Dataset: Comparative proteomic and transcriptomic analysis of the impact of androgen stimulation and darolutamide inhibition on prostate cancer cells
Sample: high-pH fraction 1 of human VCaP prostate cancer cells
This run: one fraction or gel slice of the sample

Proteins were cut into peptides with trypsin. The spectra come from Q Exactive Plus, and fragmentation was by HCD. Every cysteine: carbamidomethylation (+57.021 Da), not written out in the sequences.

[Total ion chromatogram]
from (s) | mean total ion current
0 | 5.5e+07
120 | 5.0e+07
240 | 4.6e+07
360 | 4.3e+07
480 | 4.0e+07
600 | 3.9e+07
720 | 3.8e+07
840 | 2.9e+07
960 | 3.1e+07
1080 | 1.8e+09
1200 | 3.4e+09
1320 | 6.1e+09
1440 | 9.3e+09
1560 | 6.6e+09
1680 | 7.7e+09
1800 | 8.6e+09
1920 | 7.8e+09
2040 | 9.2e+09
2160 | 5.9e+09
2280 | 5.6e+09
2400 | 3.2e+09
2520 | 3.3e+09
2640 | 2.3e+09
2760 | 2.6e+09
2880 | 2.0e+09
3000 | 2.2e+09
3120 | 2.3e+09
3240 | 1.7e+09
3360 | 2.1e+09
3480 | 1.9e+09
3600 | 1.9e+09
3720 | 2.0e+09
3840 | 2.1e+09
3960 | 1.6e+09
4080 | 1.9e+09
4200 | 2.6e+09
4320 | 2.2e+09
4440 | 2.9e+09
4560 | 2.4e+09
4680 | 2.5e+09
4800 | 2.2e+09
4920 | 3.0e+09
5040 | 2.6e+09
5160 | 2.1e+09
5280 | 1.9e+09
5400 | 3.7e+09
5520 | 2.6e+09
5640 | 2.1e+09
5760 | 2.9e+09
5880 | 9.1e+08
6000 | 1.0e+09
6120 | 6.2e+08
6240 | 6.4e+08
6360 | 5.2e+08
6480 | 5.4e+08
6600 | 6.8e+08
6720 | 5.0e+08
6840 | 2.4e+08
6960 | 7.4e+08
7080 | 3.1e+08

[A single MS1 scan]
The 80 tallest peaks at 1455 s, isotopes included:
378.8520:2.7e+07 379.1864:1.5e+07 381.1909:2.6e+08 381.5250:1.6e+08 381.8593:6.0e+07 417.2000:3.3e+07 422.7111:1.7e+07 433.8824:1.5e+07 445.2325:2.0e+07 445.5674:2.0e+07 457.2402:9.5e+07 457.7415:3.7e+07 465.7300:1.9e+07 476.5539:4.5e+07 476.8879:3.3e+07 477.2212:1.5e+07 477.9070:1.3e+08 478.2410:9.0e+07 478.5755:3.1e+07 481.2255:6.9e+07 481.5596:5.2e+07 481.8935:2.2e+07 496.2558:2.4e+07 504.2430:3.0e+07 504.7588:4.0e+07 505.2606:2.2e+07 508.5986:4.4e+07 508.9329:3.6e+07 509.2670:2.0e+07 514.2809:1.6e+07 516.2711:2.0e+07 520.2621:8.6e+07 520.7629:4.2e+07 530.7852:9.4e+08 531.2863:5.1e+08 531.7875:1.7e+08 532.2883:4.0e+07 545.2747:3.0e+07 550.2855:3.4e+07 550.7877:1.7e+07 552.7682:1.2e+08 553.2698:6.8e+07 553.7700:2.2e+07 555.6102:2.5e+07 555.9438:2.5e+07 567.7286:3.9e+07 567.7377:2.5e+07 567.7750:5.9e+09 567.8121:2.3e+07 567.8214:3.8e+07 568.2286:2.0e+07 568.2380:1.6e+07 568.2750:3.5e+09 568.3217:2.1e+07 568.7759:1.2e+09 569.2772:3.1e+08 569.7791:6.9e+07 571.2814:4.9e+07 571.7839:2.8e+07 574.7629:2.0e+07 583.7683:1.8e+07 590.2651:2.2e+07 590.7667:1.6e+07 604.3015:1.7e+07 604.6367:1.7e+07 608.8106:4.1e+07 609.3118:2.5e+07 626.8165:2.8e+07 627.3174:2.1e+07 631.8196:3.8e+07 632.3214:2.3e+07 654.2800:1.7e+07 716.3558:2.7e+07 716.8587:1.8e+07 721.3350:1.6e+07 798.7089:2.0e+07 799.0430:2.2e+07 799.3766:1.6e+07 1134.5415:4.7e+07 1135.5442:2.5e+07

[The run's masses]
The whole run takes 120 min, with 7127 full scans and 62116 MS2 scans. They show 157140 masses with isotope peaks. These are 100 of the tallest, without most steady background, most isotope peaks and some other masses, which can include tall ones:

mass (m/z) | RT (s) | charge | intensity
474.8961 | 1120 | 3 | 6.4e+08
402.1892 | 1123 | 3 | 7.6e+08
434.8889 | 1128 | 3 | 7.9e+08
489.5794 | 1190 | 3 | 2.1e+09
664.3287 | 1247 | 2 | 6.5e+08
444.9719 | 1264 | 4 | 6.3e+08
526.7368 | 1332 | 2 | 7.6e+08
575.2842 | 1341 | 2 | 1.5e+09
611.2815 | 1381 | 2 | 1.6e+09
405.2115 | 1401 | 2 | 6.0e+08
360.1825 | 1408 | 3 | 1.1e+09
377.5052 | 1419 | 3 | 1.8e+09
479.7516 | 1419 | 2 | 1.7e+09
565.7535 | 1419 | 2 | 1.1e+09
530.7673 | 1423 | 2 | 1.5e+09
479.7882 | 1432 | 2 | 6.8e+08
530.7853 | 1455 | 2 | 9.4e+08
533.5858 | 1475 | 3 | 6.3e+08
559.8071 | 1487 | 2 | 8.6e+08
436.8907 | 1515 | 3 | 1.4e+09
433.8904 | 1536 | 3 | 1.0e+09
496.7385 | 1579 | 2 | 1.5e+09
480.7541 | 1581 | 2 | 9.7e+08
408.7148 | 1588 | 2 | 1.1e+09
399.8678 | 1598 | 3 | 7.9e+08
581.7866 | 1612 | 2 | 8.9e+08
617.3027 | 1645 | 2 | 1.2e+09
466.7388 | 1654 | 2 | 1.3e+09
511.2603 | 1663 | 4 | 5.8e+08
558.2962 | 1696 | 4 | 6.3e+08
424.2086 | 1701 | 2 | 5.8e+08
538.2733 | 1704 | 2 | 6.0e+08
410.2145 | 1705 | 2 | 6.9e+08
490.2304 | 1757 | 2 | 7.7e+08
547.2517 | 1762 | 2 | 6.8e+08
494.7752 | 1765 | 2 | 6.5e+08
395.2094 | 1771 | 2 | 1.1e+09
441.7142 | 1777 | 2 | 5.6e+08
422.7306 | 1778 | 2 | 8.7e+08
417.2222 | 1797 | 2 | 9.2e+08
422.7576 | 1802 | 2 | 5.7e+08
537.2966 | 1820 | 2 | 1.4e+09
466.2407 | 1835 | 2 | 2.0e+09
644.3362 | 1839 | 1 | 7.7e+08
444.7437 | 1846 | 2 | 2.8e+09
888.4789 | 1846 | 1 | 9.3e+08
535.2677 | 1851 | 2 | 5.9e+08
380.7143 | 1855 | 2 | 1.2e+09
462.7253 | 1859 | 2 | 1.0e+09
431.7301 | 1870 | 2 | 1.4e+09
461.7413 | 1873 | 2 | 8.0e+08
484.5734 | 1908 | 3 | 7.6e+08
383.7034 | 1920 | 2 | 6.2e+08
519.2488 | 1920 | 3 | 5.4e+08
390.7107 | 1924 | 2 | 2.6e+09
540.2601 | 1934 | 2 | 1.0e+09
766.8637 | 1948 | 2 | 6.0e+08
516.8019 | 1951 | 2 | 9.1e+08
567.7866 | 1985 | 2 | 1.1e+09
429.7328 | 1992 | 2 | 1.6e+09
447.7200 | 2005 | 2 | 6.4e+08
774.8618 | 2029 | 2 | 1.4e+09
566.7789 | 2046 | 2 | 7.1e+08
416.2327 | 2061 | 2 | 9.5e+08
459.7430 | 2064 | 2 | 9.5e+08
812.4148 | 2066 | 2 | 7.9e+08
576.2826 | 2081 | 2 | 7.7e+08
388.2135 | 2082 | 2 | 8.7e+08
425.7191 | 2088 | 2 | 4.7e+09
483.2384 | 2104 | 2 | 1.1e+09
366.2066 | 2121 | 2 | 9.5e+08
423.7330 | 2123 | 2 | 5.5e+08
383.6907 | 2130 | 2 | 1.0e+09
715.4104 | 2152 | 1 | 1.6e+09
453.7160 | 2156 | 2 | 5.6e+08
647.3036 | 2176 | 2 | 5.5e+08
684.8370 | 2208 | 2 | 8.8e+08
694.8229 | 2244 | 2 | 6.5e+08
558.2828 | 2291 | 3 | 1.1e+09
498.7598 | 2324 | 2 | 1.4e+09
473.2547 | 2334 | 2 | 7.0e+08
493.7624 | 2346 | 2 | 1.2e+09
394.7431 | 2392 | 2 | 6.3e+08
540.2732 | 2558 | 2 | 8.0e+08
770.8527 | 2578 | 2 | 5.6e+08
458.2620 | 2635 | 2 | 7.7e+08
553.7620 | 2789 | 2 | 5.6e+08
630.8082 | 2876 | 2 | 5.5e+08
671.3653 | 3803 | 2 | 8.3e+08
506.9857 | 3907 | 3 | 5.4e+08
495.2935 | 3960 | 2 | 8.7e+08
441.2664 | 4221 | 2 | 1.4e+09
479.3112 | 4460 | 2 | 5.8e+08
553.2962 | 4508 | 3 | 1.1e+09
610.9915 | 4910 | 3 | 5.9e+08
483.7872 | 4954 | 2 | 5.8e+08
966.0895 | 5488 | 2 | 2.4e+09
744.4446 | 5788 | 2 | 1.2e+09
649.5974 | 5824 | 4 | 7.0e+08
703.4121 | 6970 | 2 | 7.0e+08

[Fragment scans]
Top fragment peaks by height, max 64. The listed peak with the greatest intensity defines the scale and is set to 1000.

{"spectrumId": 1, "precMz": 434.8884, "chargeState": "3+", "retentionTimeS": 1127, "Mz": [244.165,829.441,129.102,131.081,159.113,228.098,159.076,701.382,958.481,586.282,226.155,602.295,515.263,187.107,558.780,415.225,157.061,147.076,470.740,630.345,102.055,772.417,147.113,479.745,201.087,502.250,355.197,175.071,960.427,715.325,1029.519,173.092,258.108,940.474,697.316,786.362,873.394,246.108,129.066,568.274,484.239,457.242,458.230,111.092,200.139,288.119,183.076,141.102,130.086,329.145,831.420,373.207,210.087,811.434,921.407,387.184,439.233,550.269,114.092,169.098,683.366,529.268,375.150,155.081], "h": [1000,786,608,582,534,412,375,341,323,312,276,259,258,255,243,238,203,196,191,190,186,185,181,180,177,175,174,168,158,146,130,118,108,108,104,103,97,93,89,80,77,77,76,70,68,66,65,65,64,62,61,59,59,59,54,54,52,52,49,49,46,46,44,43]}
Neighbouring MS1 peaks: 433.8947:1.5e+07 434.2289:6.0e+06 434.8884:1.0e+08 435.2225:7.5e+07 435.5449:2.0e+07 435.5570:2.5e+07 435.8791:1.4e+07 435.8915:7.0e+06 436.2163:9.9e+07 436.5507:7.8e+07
Candidate sequences:
1. VSSAEGAAKEEPK: firm, 99%
Fragment assignments: 147.113 [y1]; 244.165 [y2]; 373.207 [y3]; 502.250 [y4]; 630.345 [y5]; 701.382 [y6]; 772.417 [y7]; 829.441 [y8]; 415.225 [y8 2+]; 958.481 [y9]; 479.745 [y9 2+]; 1029.519 [y10]; 515.263 [y10 2+]; 558.780 [y11 2+]; 602.295 [y12 2+]; 187.107 [b2]; 129.102 [y1-H2O]; 130.086 [y1-NH3]; 226.155 [y2-H2O]; 355.197 [y3-H2O]; 484.239 [y4-H2O]; 683.366 [y6-H2O]; 811.434 [y8-H2O]; 940.474 [y9-H2O]; 470.740 [y9-H2O 2+]; 550.269 [y11-NH3 2+]; 169.098 [b2-H2O]; 159.113 [a2]; 129.066 [int GA]; 131.081 [int SA-CO]; 147.076 [int SS-CO]; 157.061 [int SS-H2O]; 159.076 [int SA]; 173.092 [int AE-CO]; 175.071 [int SS]; 183.076 [int AE-H2O]; 200.139 [int AK]; 201.087 [int AE]; 228.098 [int SSA-H2O]; 246.108 [int SSA]; 258.108 [int AEG]; 288.119 [int SAE]; 329.145 [int AEGA]; 375.150 [int SSAE]; 387.184 [int KEE]; 102.055 [imm(E)]

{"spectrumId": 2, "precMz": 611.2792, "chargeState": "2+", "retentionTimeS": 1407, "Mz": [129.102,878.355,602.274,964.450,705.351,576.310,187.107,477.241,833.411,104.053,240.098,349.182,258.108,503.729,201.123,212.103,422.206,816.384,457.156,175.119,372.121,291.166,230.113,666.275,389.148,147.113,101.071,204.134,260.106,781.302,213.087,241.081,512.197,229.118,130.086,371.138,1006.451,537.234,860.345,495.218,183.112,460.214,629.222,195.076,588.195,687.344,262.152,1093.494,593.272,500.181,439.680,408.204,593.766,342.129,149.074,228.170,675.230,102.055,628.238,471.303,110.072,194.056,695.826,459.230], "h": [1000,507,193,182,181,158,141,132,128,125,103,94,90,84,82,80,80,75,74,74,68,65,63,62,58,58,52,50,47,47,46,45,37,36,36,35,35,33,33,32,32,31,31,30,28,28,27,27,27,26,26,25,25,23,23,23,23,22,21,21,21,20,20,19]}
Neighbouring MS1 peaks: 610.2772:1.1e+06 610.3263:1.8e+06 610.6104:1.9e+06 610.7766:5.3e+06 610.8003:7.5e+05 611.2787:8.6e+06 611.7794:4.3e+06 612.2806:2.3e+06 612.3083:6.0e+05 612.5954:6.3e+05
Candidate sequences:
1. QEMQEVQSSR: firm, 99%
Fragment assignments: 175.119 [y1]; 262.152 [y2]; 349.182 [y3]; 477.241 [y4]; 576.310 [y5]; 705.351 [y6]; 833.411 [y7]; 964.450 [y8]; 1093.494 [y9]; 258.108 [b2]; 389.148 [b3]; 459.230 [y4-H2O]; 460.214 [y4-NH3]; 687.344 [y6-H2O]; 816.384 [y7-NH3]; 408.204 [y7-H2O 2+]; 240.098 [b2-H2O]; 241.081 [b2-NH3]; 371.138 [b3-H2O]; 372.121 [b3-NH3]; 500.181 [b4-NH3]; 628.238 [b5-H2O]; 629.222 [b5-NH3]; 101.071 [a1]; 230.113 [a2]; 602.274 [precursor-H2O 2+]; 201.123 [int EV-CO]; 229.118 [int EV]; 260.106 [int MQ]; 102.055 [imm(E)]; 104.053 [imm(M)]

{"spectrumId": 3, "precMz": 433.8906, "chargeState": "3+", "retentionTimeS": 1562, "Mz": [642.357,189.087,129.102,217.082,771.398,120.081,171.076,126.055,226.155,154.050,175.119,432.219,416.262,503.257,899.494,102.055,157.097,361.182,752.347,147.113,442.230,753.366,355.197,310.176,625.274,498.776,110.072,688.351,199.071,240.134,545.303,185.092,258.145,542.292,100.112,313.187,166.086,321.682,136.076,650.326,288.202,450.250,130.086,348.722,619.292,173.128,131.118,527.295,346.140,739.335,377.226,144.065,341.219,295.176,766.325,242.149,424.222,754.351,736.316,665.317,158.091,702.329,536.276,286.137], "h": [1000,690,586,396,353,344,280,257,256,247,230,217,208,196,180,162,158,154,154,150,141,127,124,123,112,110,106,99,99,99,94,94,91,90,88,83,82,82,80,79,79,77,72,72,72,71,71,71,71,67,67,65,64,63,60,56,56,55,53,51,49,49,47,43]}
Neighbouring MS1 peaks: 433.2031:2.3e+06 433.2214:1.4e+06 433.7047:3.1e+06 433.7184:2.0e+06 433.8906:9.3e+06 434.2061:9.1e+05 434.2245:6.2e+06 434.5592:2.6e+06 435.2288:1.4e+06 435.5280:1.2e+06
Candidate sequences:
1. SESPKEPEQLR: firm, 99%
Fragment assignments: 175.119 [y1]; 288.202 [y2]; 416.262 [y3]; 545.303 [y4]; 642.357 [y5]; 321.682 [y5 2+]; 771.398 [y6]; 899.494 [y7]; 450.250 [y7 2+]; 498.776 [y8 2+]; 542.292 [y9 2+]; 217.082 [b2]; 158.091 [y1-NH3]; 527.295 [y4-H2O]; 199.071 [b2-H2O]; 189.087 [a2]; 650.326 [precursor 2+]; 295.176 [int SPK-H2O]; 313.187 [int SPK]; 355.197 [int PKE]; 442.230 [int ESPK]; 102.055 [imm(E)]

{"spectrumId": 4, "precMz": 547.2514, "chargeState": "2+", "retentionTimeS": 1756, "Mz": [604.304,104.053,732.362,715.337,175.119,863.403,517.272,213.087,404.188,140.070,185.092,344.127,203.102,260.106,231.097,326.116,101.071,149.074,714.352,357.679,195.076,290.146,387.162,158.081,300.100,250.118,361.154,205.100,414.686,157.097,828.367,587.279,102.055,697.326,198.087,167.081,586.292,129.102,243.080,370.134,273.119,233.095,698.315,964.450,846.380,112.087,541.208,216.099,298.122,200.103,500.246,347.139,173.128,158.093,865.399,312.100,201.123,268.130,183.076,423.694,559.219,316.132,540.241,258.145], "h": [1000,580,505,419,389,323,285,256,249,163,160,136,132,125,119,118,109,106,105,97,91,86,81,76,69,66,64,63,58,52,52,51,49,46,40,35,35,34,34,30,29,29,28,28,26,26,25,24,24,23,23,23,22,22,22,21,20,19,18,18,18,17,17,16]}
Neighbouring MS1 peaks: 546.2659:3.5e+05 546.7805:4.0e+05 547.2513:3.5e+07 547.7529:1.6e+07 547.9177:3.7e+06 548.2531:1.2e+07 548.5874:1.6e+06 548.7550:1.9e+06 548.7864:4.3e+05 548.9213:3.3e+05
Candidate sequences:
1. ETMQSLNDR: firm, 99%
Fragment assignments: 175.119 [y1]; 290.146 [y2]; 404.188 [y3]; 517.272 [y4]; 604.304 [y5]; 732.362 [y6]; 863.403 [y7]; 964.450 [y8]; 231.097 [b2]; 158.093 [y1-NH3]; 273.119 [y2-NH3]; 387.162 [y3-NH3]; 500.246 [y4-NH3]; 586.292 [y5-H2O]; 587.279 [y5-NH3]; 714.352 [y6-H2O]; 715.337 [y6-NH3]; 357.679 [y6-H2O 2+]; 846.380 [y7-NH3]; 423.694 [y7-NH3 2+]; 213.087 [b2-H2O]; 344.127 [b3-H2O]; 559.219 [b5-H2O]; 102.055 [a1]; 203.102 [a2]; 173.128 [int SL-CO]; 198.087 [int QS-H2O]; 201.123 [int SL]; 205.100 [int TM-CO]; 216.099 [int QS]; 233.095 [int TM]; 260.106 [int MQ]; 347.139 [int MQS]; 361.154 [int TMQ]; 101.071 [imm(Q)]; 104.053 [imm(M)]; 112.087 [imm(R-NH3)]

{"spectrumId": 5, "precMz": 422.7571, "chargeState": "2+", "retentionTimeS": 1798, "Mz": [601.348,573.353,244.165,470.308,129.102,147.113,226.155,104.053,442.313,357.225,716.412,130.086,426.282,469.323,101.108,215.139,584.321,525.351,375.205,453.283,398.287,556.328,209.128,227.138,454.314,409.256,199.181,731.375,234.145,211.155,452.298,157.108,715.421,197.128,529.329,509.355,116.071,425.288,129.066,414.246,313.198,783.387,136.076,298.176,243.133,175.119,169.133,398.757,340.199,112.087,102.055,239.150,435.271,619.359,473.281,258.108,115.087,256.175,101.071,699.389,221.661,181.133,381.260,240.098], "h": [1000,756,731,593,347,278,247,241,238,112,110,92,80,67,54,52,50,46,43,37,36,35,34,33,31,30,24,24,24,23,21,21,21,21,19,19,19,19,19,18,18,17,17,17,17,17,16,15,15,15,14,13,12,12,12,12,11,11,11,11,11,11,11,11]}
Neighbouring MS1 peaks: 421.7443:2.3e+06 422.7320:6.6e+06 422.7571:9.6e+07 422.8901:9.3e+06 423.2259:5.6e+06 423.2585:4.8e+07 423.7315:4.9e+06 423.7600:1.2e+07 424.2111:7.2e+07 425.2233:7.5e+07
Candidate sequences:
1. RVTIMPK: firm, 99%
Fragment assignments: 147.113 [y1]; 244.165 [y2]; 375.205 [y3]; 256.175 [b2]; 357.225 [b3]; 470.308 [b4]; 601.348 [b5]; 129.102 [y1-H2O]; 130.086 [y1-NH3]; 226.155 [y2-H2O]; 227.138 [y2-NH3]; 239.150 [b2-NH3]; 340.199 [b3-NH3]; 452.298 [b4-H2O]; 453.283 [b4-NH3]; 584.321 [b5-NH3]; 442.313 [a4]; 573.353 [a5]; 414.246 [precursor-NH3 2+]; 197.128 [int TI-H2O]; 215.139 [int TI]; 101.108 [imm(K)]; 104.053 [imm(M)]; 112.087 [imm(R-NH3)]

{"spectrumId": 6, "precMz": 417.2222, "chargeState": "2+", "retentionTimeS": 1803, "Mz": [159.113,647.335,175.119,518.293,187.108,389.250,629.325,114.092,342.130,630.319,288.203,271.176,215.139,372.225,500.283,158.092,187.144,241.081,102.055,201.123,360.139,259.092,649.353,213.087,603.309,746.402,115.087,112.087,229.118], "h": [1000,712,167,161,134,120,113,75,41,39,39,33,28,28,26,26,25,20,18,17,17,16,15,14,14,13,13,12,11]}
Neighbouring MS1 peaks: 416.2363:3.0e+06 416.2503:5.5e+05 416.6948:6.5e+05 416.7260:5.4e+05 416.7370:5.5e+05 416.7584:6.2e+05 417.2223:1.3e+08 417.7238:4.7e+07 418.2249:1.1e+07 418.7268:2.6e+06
Candidate sequences:
1. SVEETLR: good, 95%
Fragment assignments: 175.119 [y1]; 288.203 [y2]; 389.250 [y3]; 518.293 [y4]; 647.335 [y5]; 746.402 [y6]; 187.108 [b2]; 158.092 [y1-NH3]; 271.176 [y2-NH3]; 372.225 [y3-NH3]; 500.283 [y4-H2O]; 629.325 [y5-H2O]; 159.113 [a2]; 187.144 [int TL-CO]; 201.123 [int VE-CO]; 215.139 [int TL]; 229.118 [int VE]; 241.081 [int EE-H2O]; 259.092 [int EE]; 342.130 [int EET-H2O]; 360.139 [int EET]; 102.055 [imm(E)]; 112.087 [imm(R-NH3)]

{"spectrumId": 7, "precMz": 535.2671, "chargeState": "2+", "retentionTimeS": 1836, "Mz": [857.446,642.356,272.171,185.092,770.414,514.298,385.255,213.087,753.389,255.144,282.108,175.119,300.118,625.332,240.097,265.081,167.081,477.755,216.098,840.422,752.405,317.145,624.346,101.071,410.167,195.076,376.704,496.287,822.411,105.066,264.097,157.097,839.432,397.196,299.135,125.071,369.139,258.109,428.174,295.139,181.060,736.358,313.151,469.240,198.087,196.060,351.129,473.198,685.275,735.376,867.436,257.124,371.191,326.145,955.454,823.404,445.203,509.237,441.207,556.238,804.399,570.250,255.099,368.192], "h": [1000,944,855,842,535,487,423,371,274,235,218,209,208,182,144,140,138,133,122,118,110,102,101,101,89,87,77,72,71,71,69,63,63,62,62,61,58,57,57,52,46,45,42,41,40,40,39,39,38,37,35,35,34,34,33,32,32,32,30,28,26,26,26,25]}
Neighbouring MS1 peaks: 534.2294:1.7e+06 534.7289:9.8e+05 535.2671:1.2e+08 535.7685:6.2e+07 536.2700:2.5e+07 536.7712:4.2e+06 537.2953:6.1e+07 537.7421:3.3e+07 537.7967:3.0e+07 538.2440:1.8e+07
Candidate sequences:
1. DPSQQELPR: firm, 99%
Fragment assignments: 175.119 [y1]; 272.171 [y2]; 385.255 [y3]; 514.298 [y4]; 642.356 [y5]; 770.414 [y6]; 857.446 [y7]; 477.755 [y8 2+]; 213.087 [b2]; 300.118 [b3]; 428.174 [b4]; 556.238 [b5]; 685.275 [b6]; 255.144 [y2-NH3]; 496.287 [y4-H2O]; 624.346 [y5-H2O]; 625.332 [y5-NH3]; 752.405 [y6-H2O]; 753.389 [y6-NH3]; 376.704 [y6-H2O 2+]; 839.432 [y7-H2O]; 840.422 [y7-NH3]; 469.240 [y8-NH3 2+]; 195.076 [b2-H2O]; 282.108 [b3-H2O]; 410.167 [b4-H2O]; 185.092 [a2]; 198.087 [int SQ-H2O]; 216.098 [int SQ]; 240.097 [int QE-H2O]; 257.124 [int QQ]; 258.109 [int QE]; 295.139 [int PSQ-H2O]; 313.151 [int PSQ]; 371.191 [int QEL]; 441.207 [int PSQQ]; 473.198 [int SQQE]; 570.250 [int PSQQE]; 101.071 [imm(Q)]

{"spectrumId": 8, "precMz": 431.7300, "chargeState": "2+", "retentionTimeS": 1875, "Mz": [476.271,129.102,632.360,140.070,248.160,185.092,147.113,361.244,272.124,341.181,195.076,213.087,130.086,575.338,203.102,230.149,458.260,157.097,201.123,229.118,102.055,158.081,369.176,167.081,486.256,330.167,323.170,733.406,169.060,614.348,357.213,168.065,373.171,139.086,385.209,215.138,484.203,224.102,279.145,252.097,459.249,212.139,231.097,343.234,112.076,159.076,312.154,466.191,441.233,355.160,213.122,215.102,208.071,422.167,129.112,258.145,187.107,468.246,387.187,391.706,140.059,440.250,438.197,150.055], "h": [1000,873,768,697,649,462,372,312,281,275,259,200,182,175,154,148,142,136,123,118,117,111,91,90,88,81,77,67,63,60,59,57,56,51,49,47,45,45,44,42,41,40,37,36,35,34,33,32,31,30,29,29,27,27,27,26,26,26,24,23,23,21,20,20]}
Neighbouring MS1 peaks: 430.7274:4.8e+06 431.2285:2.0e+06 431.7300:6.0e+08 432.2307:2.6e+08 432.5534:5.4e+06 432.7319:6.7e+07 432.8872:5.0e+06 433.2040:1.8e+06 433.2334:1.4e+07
Candidate sequences:
1. ETGVDLTK: firm, 99%
Fragment assignments: 147.113 [y1]; 248.160 [y2]; 361.244 [y3]; 476.271 [y4]; 575.338 [y5]; 632.360 [y6]; 733.406 [y7]; 231.097 [b2]; 387.187 [b4]; 129.102 [y1-H2O]; 130.086 [y1-NH3]; 230.149 [y2-H2O]; 343.234 [y3-H2O]; 458.260 [y4-H2O]; 459.249 [y4-NH3]; 614.348 [y6-H2O]; 213.087 [b2-H2O]; 369.176 [b4-H2O]; 484.203 [b5-H2O]; 102.055 [a1]; 203.102 [a2]; 157.097 [int GV]; 159.076 [int TG]; 187.107 [int VD-CO]; 201.123 [int DL-CO]; 215.102 [int VD]; 215.138 [int LT]; 229.118 [int DL]; 258.145 [int TGV]; 272.124 [int GVD]; 312.154 [int DLT-H2O]; 330.167 [int DLT]; 373.171 [int TGVD]; 385.209 [int GVDL]

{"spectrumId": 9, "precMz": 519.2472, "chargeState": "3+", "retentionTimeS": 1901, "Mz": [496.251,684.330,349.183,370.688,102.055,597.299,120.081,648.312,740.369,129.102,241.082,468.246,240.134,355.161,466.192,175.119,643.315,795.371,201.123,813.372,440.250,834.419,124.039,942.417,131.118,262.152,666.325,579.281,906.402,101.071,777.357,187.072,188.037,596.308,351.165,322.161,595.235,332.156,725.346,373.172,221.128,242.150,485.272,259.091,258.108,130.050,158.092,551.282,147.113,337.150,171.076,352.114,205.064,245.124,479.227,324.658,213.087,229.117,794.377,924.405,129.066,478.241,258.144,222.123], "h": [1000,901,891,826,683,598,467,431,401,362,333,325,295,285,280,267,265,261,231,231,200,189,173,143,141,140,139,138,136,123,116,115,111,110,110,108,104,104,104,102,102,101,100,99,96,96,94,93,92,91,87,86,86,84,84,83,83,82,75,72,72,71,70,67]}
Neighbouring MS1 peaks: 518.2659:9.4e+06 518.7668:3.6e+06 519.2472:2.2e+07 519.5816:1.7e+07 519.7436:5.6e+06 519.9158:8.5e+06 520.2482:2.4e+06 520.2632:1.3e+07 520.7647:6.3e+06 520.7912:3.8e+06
Candidate sequences:
1. EKDIQEESTFSSR: firm, 99%
Fragment assignments: 175.119 [y1]; 262.152 [y2]; 349.183 [y3]; 496.251 [y4]; 597.299 [y5]; 684.330 [y6]; 813.372 [y7]; 942.417 [y8]; 258.144 [b2]; 373.172 [b3]; 158.092 [y1-NH3]; 245.124 [y2-NH3]; 332.156 [y3-NH3]; 478.241 [y4-H2O]; 479.227 [y4-NH3]; 666.325 [y6-H2O]; 924.405 [y8-H2O]; 240.134 [b2-H2O]; 355.161 [b3-H2O]; 468.246 [b4-H2O]; 596.308 [b5-H2O]; 725.346 [b6-H2O]; 102.055 [a1]; 201.123 [int DI-CO]; 229.117 [int DI]; 241.082 [int EE-H2O]; 242.150 [int IQ]; 258.108 [int QE]; 259.091 [int EE]; 485.272 [int KDIQ]; 101.071 [imm(Q)]; 120.081 [imm(F)]

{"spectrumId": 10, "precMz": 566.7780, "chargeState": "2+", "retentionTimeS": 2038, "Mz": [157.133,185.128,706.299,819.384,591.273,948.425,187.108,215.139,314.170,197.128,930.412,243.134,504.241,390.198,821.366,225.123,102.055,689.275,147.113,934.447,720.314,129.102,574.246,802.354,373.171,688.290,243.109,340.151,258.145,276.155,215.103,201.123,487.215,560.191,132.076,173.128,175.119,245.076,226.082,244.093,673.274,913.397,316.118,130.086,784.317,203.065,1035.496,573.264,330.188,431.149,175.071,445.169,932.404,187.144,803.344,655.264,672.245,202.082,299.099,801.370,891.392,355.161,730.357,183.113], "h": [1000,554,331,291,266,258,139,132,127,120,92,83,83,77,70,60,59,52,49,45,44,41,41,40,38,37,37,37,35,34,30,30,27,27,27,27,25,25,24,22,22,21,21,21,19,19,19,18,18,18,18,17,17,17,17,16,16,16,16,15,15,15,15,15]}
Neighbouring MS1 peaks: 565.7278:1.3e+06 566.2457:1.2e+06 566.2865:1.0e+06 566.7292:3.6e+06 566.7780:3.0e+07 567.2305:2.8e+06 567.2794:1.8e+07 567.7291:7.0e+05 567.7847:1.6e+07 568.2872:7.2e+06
Candidate sequences:
1. ALELDSNNEK: firm, 99%
Fragment assignments: 147.113 [y1]; 276.155 [y2]; 390.198 [y3]; 504.241 [y4]; 591.273 [y5]; 706.299 [y6]; 819.384 [y7]; 948.425 [y8]; 185.128 [b2]; 314.170 [b3]; 129.102 [y1-H2O]; 130.086 [y1-NH3]; 258.145 [y2-H2O]; 373.171 [y3-NH3]; 487.215 [y4-NH3]; 573.264 [y5-H2O]; 574.246 [y5-NH3]; 688.290 [y6-H2O]; 689.275 [y6-NH3]; 801.370 [y7-H2O]; 802.354 [y7-NH3]; 930.412 [y8-H2O]; 157.133 [a2]; 175.071 [int DS-CO]; 202.082 [int SN]; 203.065 [int DS]; 215.139 [int LE-CO]; 225.123 [int LE-H2O]; 226.082 [int NE-H2O]; 243.134 [int LE]; 244.093 [int NE]; 431.149 [int DSNN]; 445.169 [int SNNE]; 102.055 [imm(E)]

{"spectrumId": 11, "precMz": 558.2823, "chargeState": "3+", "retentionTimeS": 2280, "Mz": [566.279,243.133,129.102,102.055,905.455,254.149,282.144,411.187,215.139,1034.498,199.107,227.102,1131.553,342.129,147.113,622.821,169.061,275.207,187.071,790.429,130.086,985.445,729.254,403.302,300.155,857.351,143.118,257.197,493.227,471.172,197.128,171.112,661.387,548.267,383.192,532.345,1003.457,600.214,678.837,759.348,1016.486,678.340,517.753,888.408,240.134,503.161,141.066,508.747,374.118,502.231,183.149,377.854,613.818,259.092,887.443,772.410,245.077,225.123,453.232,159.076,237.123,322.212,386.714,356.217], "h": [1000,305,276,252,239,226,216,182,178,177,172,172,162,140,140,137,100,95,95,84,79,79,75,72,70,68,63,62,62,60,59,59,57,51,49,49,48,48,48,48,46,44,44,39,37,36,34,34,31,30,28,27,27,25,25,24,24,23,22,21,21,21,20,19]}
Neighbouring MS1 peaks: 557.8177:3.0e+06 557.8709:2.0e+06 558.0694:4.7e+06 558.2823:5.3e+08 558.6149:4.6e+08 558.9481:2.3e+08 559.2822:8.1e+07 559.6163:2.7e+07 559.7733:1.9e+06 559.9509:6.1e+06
Candidate sequences:
1. EGLELPEDEEEKKK: firm, 99%
Fragment assignments: 147.113 [y1]; 275.207 [y2]; 403.302 [y3]; 532.345 [y4]; 661.387 [y5]; 790.429 [y6]; 905.455 [y7]; 453.232 [y7 2+]; 1034.498 [y8]; 517.753 [y8 2+]; 1131.553 [y9]; 566.279 [y9 2+]; 622.821 [y10 2+]; 187.071 [b2]; 300.155 [b3]; 129.102 [y1-H2O]; 130.086 [y1-NH3]; 257.197 [y2-H2O]; 386.714 [y6-H2O 2+]; 887.443 [y7-H2O]; 1016.486 [y8-H2O]; 508.747 [y8-H2O 2+]; 613.818 [y10-H2O 2+]; 678.340 [y11-H2O 2+]; 169.061 [b2-H2O]; 282.144 [b3-H2O]; 411.187 [b4-H2O]; 102.055 [a1]; 159.076 [a2]; 143.118 [int GL-CO]; 171.112 [int GL]; 199.107 [int PE-CO]; 215.139 [int LE-CO]; 225.123 [int LE-H2O]; 227.102 [int PE]; 243.133 [int LE]; 245.077 [int ED]; 259.092 [int EE]; 342.129 [int PED]; 356.217 [int LEL]; 374.118 [int EDE]; 471.172 [int PEDE]; 503.161 [int EDEE]; 600.214 [int PEDEE]; 729.254 [int PEDEEE]; 678.837 [y11-H2O 2+ isotope]

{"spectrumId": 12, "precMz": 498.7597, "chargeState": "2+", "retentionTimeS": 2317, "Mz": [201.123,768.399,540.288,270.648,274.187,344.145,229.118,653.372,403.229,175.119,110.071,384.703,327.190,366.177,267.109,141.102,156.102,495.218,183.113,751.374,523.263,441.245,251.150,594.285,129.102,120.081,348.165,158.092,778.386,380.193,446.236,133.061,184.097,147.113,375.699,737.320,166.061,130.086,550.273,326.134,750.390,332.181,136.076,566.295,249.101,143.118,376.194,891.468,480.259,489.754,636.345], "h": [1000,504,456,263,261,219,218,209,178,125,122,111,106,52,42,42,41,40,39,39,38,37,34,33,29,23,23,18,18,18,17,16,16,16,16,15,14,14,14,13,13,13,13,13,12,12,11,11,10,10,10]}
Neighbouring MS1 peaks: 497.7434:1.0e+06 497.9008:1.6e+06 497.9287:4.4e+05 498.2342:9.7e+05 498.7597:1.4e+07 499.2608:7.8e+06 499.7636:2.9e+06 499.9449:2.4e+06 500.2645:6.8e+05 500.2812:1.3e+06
Candidate sequences:
1. DIDIHEVR: firm, 99%
Fragment assignments: 175.119 [y1]; 274.187 [y2]; 403.229 [y3]; 540.288 [y4]; 270.648 [y4 2+]; 653.372 [y5]; 327.190 [y5 2+]; 768.399 [y6]; 384.703 [y6 2+]; 441.245 [y7 2+]; 229.118 [b2]; 344.145 [b3]; 594.285 [b5]; 158.092 [y1-NH3]; 523.263 [y4-NH3]; 636.345 [y5-NH3]; 750.390 [y6-H2O]; 751.374 [y6-NH3]; 375.699 [y6-H2O 2+]; 376.194 [y6-NH3 2+]; 326.134 [b3-H2O]; 201.123 [a2]; 566.295 [a5]; 489.754 [precursor-H2O 2+]; 251.150 [int IH]; 267.109 [int HE]; 366.177 [int DIH]; 380.193 [int IHE]; 495.218 [int DIHE]; 110.071 [imm(H)]

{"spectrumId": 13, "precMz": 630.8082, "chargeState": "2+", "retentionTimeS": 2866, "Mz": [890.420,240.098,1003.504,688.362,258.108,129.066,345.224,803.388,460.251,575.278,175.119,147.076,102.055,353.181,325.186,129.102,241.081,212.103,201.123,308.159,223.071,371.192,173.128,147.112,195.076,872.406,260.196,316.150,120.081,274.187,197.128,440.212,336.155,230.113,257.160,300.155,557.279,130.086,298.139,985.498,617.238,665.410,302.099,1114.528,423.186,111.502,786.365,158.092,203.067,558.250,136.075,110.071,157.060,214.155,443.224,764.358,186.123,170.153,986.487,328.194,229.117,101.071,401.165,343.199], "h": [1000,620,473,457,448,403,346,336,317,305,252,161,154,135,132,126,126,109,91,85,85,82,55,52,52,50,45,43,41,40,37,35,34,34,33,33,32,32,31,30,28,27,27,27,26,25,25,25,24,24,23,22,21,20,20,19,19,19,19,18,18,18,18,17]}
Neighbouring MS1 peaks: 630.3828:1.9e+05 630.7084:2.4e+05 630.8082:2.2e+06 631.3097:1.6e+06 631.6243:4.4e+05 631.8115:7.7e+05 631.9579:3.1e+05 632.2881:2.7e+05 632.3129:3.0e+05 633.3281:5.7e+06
Candidate sequences:
1. EQISDIDDAVR: firm, 99%
Fragment assignments: 175.119 [y1]; 274.187 [y2]; 345.224 [y3]; 460.251 [y4]; 575.278 [y5]; 688.362 [y6]; 803.388 [y7]; 890.420 [y8]; 1003.504 [y9]; 258.108 [b2]; 371.192 [b3]; 158.092 [y1-NH3]; 257.160 [y2-NH3]; 328.194 [y3-NH3]; 443.224 [y4-NH3]; 558.250 [y5-NH3]; 786.365 [y7-NH3]; 872.406 [y8-H2O]; 985.498 [y9-H2O]; 1114.528 [y10-NH3]; 557.279 [y10-H2O 2+]; 240.098 [b2-H2O]; 241.081 [b2-NH3]; 353.181 [b3-H2O]; 440.212 [b4-H2O]; 102.055 [a1]; 230.113 [a2]; 343.199 [a3]; 173.128 [int IS-CO]; 201.123 [int IS]; 203.067 [int SD]; 229.117 [int DI]; 298.139 [int ISD-H2O]; 302.099 [int DDA]; 316.150 [int ISD]; 401.165 [int DDAV]; 101.071 [imm(Q)]

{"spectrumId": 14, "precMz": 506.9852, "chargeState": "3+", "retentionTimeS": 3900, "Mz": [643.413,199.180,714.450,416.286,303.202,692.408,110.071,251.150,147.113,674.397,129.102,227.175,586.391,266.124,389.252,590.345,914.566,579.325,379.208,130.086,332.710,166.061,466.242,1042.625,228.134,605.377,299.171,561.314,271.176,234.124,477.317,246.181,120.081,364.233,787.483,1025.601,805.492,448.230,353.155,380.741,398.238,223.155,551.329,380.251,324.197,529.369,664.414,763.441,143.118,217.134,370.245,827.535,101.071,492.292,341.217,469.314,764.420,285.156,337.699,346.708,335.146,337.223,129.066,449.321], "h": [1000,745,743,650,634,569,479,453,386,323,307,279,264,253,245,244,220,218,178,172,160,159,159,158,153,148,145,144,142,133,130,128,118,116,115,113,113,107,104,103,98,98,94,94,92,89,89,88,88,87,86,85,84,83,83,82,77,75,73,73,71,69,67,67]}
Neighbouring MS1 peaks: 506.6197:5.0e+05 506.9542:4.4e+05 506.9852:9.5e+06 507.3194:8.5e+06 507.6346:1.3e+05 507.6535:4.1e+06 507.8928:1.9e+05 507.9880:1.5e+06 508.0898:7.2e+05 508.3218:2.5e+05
Candidate sequences:
1. LLIHQSLAGGIIGVK: firm, 99%
Fragment assignments: 147.113 [y1]; 246.181 [y2]; 303.202 [y3]; 416.286 [y4]; 529.369 [y5]; 586.391 [y6]; 643.413 [y7]; 714.450 [y8]; 827.535 [y9]; 914.566 [y10]; 1042.625 [y11]; 590.345 [y12 2+]; 227.175 [b2]; 477.317 [b4]; 605.377 [b5]; 692.408 [b6]; 346.708 [b6 2+]; 805.492 [b7]; 129.102 [y1-H2O]; 130.086 [y1-NH3]; 1025.601 [y11-NH3]; 674.397 [b6-H2O]; 337.699 [b6-H2O 2+]; 787.483 [b7-H2O]; 199.180 [a2]; 449.321 [a4]; 664.414 [a6]; 129.066 [int AG]; 223.155 [int IH-CO]; 228.134 [int GGI]; 251.150 [int IH]; 266.124 [int HQ]; 299.171 [int LAGG]; 335.146 [int HQS-H2O]; 341.217 [int GGII]; 353.155 [int HQS]; 364.233 [int LIH]; 379.208 [int IHQ]; 466.242 [int IHQS]; 492.292 [int LIHQ]; 101.071 [imm(Q)]; 110.071 [imm(H)]

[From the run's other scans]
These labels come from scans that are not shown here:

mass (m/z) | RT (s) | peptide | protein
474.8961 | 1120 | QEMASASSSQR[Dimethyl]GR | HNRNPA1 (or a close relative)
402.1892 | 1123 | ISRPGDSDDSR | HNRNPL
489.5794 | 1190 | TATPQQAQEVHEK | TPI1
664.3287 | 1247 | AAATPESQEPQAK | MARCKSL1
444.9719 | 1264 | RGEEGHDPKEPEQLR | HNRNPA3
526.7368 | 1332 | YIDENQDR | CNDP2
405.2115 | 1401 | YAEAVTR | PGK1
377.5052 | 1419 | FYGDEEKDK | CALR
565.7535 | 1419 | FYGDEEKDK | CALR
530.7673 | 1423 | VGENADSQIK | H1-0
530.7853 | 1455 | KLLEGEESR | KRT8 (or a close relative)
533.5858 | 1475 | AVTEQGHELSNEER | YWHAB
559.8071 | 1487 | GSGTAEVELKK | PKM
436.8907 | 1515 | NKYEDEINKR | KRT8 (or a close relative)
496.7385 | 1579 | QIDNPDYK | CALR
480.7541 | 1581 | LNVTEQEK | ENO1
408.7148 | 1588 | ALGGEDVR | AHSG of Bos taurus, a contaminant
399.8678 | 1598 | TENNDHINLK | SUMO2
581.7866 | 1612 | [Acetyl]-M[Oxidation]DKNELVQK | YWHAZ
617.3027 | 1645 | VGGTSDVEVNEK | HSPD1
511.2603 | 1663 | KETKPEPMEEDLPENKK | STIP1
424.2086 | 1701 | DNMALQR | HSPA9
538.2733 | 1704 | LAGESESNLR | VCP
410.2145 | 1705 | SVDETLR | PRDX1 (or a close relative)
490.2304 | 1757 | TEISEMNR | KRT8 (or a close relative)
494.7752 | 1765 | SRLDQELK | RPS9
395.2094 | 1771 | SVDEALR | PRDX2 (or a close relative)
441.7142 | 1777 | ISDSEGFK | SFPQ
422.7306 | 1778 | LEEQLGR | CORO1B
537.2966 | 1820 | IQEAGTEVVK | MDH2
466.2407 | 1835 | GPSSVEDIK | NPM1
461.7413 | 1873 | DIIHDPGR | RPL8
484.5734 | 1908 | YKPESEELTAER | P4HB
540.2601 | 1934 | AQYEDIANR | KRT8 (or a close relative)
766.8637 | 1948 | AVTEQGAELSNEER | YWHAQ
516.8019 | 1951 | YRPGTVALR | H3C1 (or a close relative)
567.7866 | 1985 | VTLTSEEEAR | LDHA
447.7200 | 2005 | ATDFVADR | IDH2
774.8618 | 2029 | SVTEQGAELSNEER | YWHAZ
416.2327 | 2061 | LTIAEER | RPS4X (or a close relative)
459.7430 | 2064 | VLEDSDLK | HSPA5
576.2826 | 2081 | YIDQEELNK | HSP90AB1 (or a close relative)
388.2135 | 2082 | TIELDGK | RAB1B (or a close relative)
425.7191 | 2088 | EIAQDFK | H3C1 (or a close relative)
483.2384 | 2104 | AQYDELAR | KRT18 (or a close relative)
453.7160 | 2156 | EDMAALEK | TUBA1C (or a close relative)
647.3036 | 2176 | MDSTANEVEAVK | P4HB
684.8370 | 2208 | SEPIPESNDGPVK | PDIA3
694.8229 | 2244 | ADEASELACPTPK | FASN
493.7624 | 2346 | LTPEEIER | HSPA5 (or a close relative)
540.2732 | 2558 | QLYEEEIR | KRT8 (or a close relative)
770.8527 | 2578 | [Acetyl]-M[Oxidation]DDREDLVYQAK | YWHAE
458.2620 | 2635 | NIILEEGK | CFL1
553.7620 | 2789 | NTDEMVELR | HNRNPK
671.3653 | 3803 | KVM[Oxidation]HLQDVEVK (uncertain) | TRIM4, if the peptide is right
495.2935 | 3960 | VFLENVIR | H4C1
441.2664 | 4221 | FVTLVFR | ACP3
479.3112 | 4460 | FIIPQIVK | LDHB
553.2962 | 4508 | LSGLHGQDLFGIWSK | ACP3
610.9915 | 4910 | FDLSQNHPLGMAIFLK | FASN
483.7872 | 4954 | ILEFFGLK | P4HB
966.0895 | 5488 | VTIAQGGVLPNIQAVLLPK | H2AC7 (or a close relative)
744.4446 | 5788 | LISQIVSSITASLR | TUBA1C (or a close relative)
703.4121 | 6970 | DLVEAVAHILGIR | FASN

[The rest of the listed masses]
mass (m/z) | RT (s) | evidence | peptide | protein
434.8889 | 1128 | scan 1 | VSSAEGAAKEEPK | HMGN1
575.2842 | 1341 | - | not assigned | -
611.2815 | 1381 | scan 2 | QEMQEVQSSR | HNRNPA2B1
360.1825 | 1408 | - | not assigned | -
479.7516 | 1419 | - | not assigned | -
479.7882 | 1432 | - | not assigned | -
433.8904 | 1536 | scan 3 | SESPKEPEQLR | HNRNPA1 (or a close relative)
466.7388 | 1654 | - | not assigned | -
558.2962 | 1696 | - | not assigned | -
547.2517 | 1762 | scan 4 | ETMQSLNDR | KRT18 (or a close relative)
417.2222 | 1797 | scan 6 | SVEETLR | PRDX3 (or a close relative)
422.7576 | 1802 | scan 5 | RVTIMPK | H3C1 (or a close relative)
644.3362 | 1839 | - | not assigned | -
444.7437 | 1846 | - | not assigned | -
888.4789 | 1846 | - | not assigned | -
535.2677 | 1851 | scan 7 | DPSQQELPR | FASN
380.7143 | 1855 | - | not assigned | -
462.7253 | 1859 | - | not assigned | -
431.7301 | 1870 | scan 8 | ETGVDLTK | HSPA9
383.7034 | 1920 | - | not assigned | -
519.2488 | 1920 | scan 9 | EKDIQEESTFSSR | LRPPRC
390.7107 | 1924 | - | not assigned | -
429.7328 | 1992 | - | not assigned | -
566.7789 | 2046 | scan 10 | ALELDSNNEK | FKBP4
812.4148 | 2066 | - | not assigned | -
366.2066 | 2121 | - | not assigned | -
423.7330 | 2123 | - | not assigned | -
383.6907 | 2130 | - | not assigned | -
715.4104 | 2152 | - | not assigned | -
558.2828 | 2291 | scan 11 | EGLELPEDEEEKKK | HSP90AB1 (or a close relative)
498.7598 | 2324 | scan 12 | DIDIHEVR | HNRNPU
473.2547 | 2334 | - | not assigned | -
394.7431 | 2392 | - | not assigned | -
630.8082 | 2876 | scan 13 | EQISDIDDAVR | SUB1
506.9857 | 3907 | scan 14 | LLIHQSLAGGIIGVK | HNRNPK
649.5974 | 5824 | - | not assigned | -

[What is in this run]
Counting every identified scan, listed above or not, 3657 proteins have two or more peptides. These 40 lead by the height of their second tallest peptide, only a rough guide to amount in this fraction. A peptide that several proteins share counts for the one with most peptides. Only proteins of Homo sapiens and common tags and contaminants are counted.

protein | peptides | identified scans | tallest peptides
Calreticulin (CALR, P27797) | 22 | 42 | 1.8e+09 1.5e+09 6.7e+08
Nucleophosmin (NPM1, P06748) | 6 | 18 | 2.0e+09 1.3e+09 2.3e+08
Prostatic acid phosphatase (ACP3, P15309) | 20 | 67 | 1.4e+09 1.1e+09 4.9e+08
Histone H2A type 1-D (H2AC7, P20671) (or a close relative) | 8 | 51 | 2.4e+09 1.1e+09 1.1e+09
Keratin, type II cytoskeletal 8 (KRT8, P05787) | 29 | 54 | 1.4e+09 1.0e+09 9.4e+08
Alpha-enolase (ENO1, P06733) | 23 | 57 | 1.6e+09 9.7e+08 2.4e+08
Endoplasmic reticulum chaperone BiP (HSPA5, P11021) | 30 | 57 | 1.2e+09 9.5e+08 3.1e+08
Heat shock cognate 71 kDa protein (HSPA8, P11142) | 32 | 79 | 1.6e+09 9.2e+08 3.2e+08
Histone H3.1 (H3C1, P68431) (or a close relative) | 5 | 18 | 4.7e+09 9.1e+08 5.7e+08
14-3-3 protein zeta/delta (YWHAZ, P63104) | 10 | 22 | 1.4e+09 8.9e+08 3.6e+08
Histone H4 (H4C1, P62805) | 15 | 86 | 6.7e+09 8.7e+08 4.9e+08
60 kDa heat shock protein, mitochondrial (HSPD1, P10809) | 36 | 100 | 1.2e+09 8.5e+08 3.2e+08
Heat shock protein HSP 90-beta (HSP90AB1, P08238) | 46 | 101 | 1.1e+09 7.7e+08 3.9e+08
Histone H2B type 1-D (H2BC5, P58876) (or a close relative) | 8 | 42 | 1.4e+09 7.1e+08 2.4e+08
Keratin, type I cytoskeletal 18 (KRT18, P05783) | 21 | 34 | 1.1e+09 6.8e+08 8.9e+07
Fatty acid synthase (FASN, P49327) | 104 | 197 | 7.0e+08 6.5e+08 5.9e+08
Heterogeneous nuclear ribonucleoprotein A1 (HNRNPA1, P09651) (or a close relative) | 23 | 46 | 1.0e+09 6.4e+08 1.5e+08
Heat shock protein HSP 90-alpha (HSP90AA1, P07900) | 20 | 31 | 8.9e+08 6.4e+08 1.0e+08
Triosephosphate isomerase (TPI1, P60174) | 14 | 32 | 2.1e+09 6.2e+08 3.3e+08
Stress-induced-phosphoprotein 1 (STIP1, P31948) | 30 | 76 | 1.0e+09 5.8e+08 4.3e+08
Protein disulfide-isomerase (P4HB, P07237) | 30 | 59 | 7.6e+08 5.8e+08 5.5e+08
Stress-70 protein, mitochondrial (HSPA9, P38646) | 28 | 57 | 1.4e+09 5.8e+08 2.2e+08
Tubulin alpha-1C chain (TUBA1C, Q9BQE3) | 25 | 73 | 1.2e+09 5.6e+08 2.9e+08
Heterogeneous nuclear ribonucleoprotein K (HNRNPK, P61978) | 23 | 68 | 5.6e+08 5.4e+08 5.3e+08
Actin, cytoplasmic 2 (ACTG1, P63261) (or a close relative) | 25 | 44 | 4.0e+09 5.1e+08 2.9e+08
Tubulin beta chain (TUBB, P07437) | 35 | 93 | 1.1e+09 5.0e+08 3.7e+08
L-lactate dehydrogenase B chain (LDHB, P07195) | 17 | 35 | 5.8e+08 4.9e+08 6.2e+07
Nucleolin (NCL, P19338) | 22 | 32 | 6.2e+08 4.8e+08 4.1e+08
Elongation factor 2 (EEF2, P13639) | 33 | 49 | 5.1e+08 4.7e+08 1.5e+08
Protein disulfide-isomerase A3 (PDIA3, P30101) | 26 | 39 | 8.8e+08 4.6e+08 1.8e+08
Small ribosomal subunit protein eS8 (RPS8, P62241) | 6 | 8 | 4.8e+08 4.5e+08 3.7e+06
Pyruvate kinase PKM (PKM, P14618) | 28 | 46 | 8.6e+08 4.3e+08 5.4e+07
14-3-3 protein epsilon (YWHAE, P62258) | 13 | 31 | 5.6e+08 4.3e+08 1.2e+08
Malate dehydrogenase, mitochondrial (MDH2, P40926) | 15 | 25 | 1.4e+09 3.9e+08 2.0e+08
Phosphoglycerate kinase 1 (PGK1, P00558) | 24 | 46 | 6.0e+08 3.8e+08 2.1e+08
Histone H1.0 (H1-0, P07305) | 4 | 7 | 1.5e+09 3.8e+08 3.2e+07
Endoplasmin (HSP90B1, P14625) | 36 | 70 | 8.7e+08 3.7e+08 2.4e+08
Isocitrate dehydrogenase [NADP] cytoplasmic (IDH1, O75874) | 15 | 36 | 4.1e+08 3.5e+08 1.6e+08
T-complex protein 1 subunit beta (CCT2, P78371) | 21 | 30 | 4.3e+08 3.5e+08 2.1e+08
Large ribosomal subunit protein uL10 (RPLP0, P05388) | 11 | 13 | 4.9e+08 3.5e+08 6.1e+07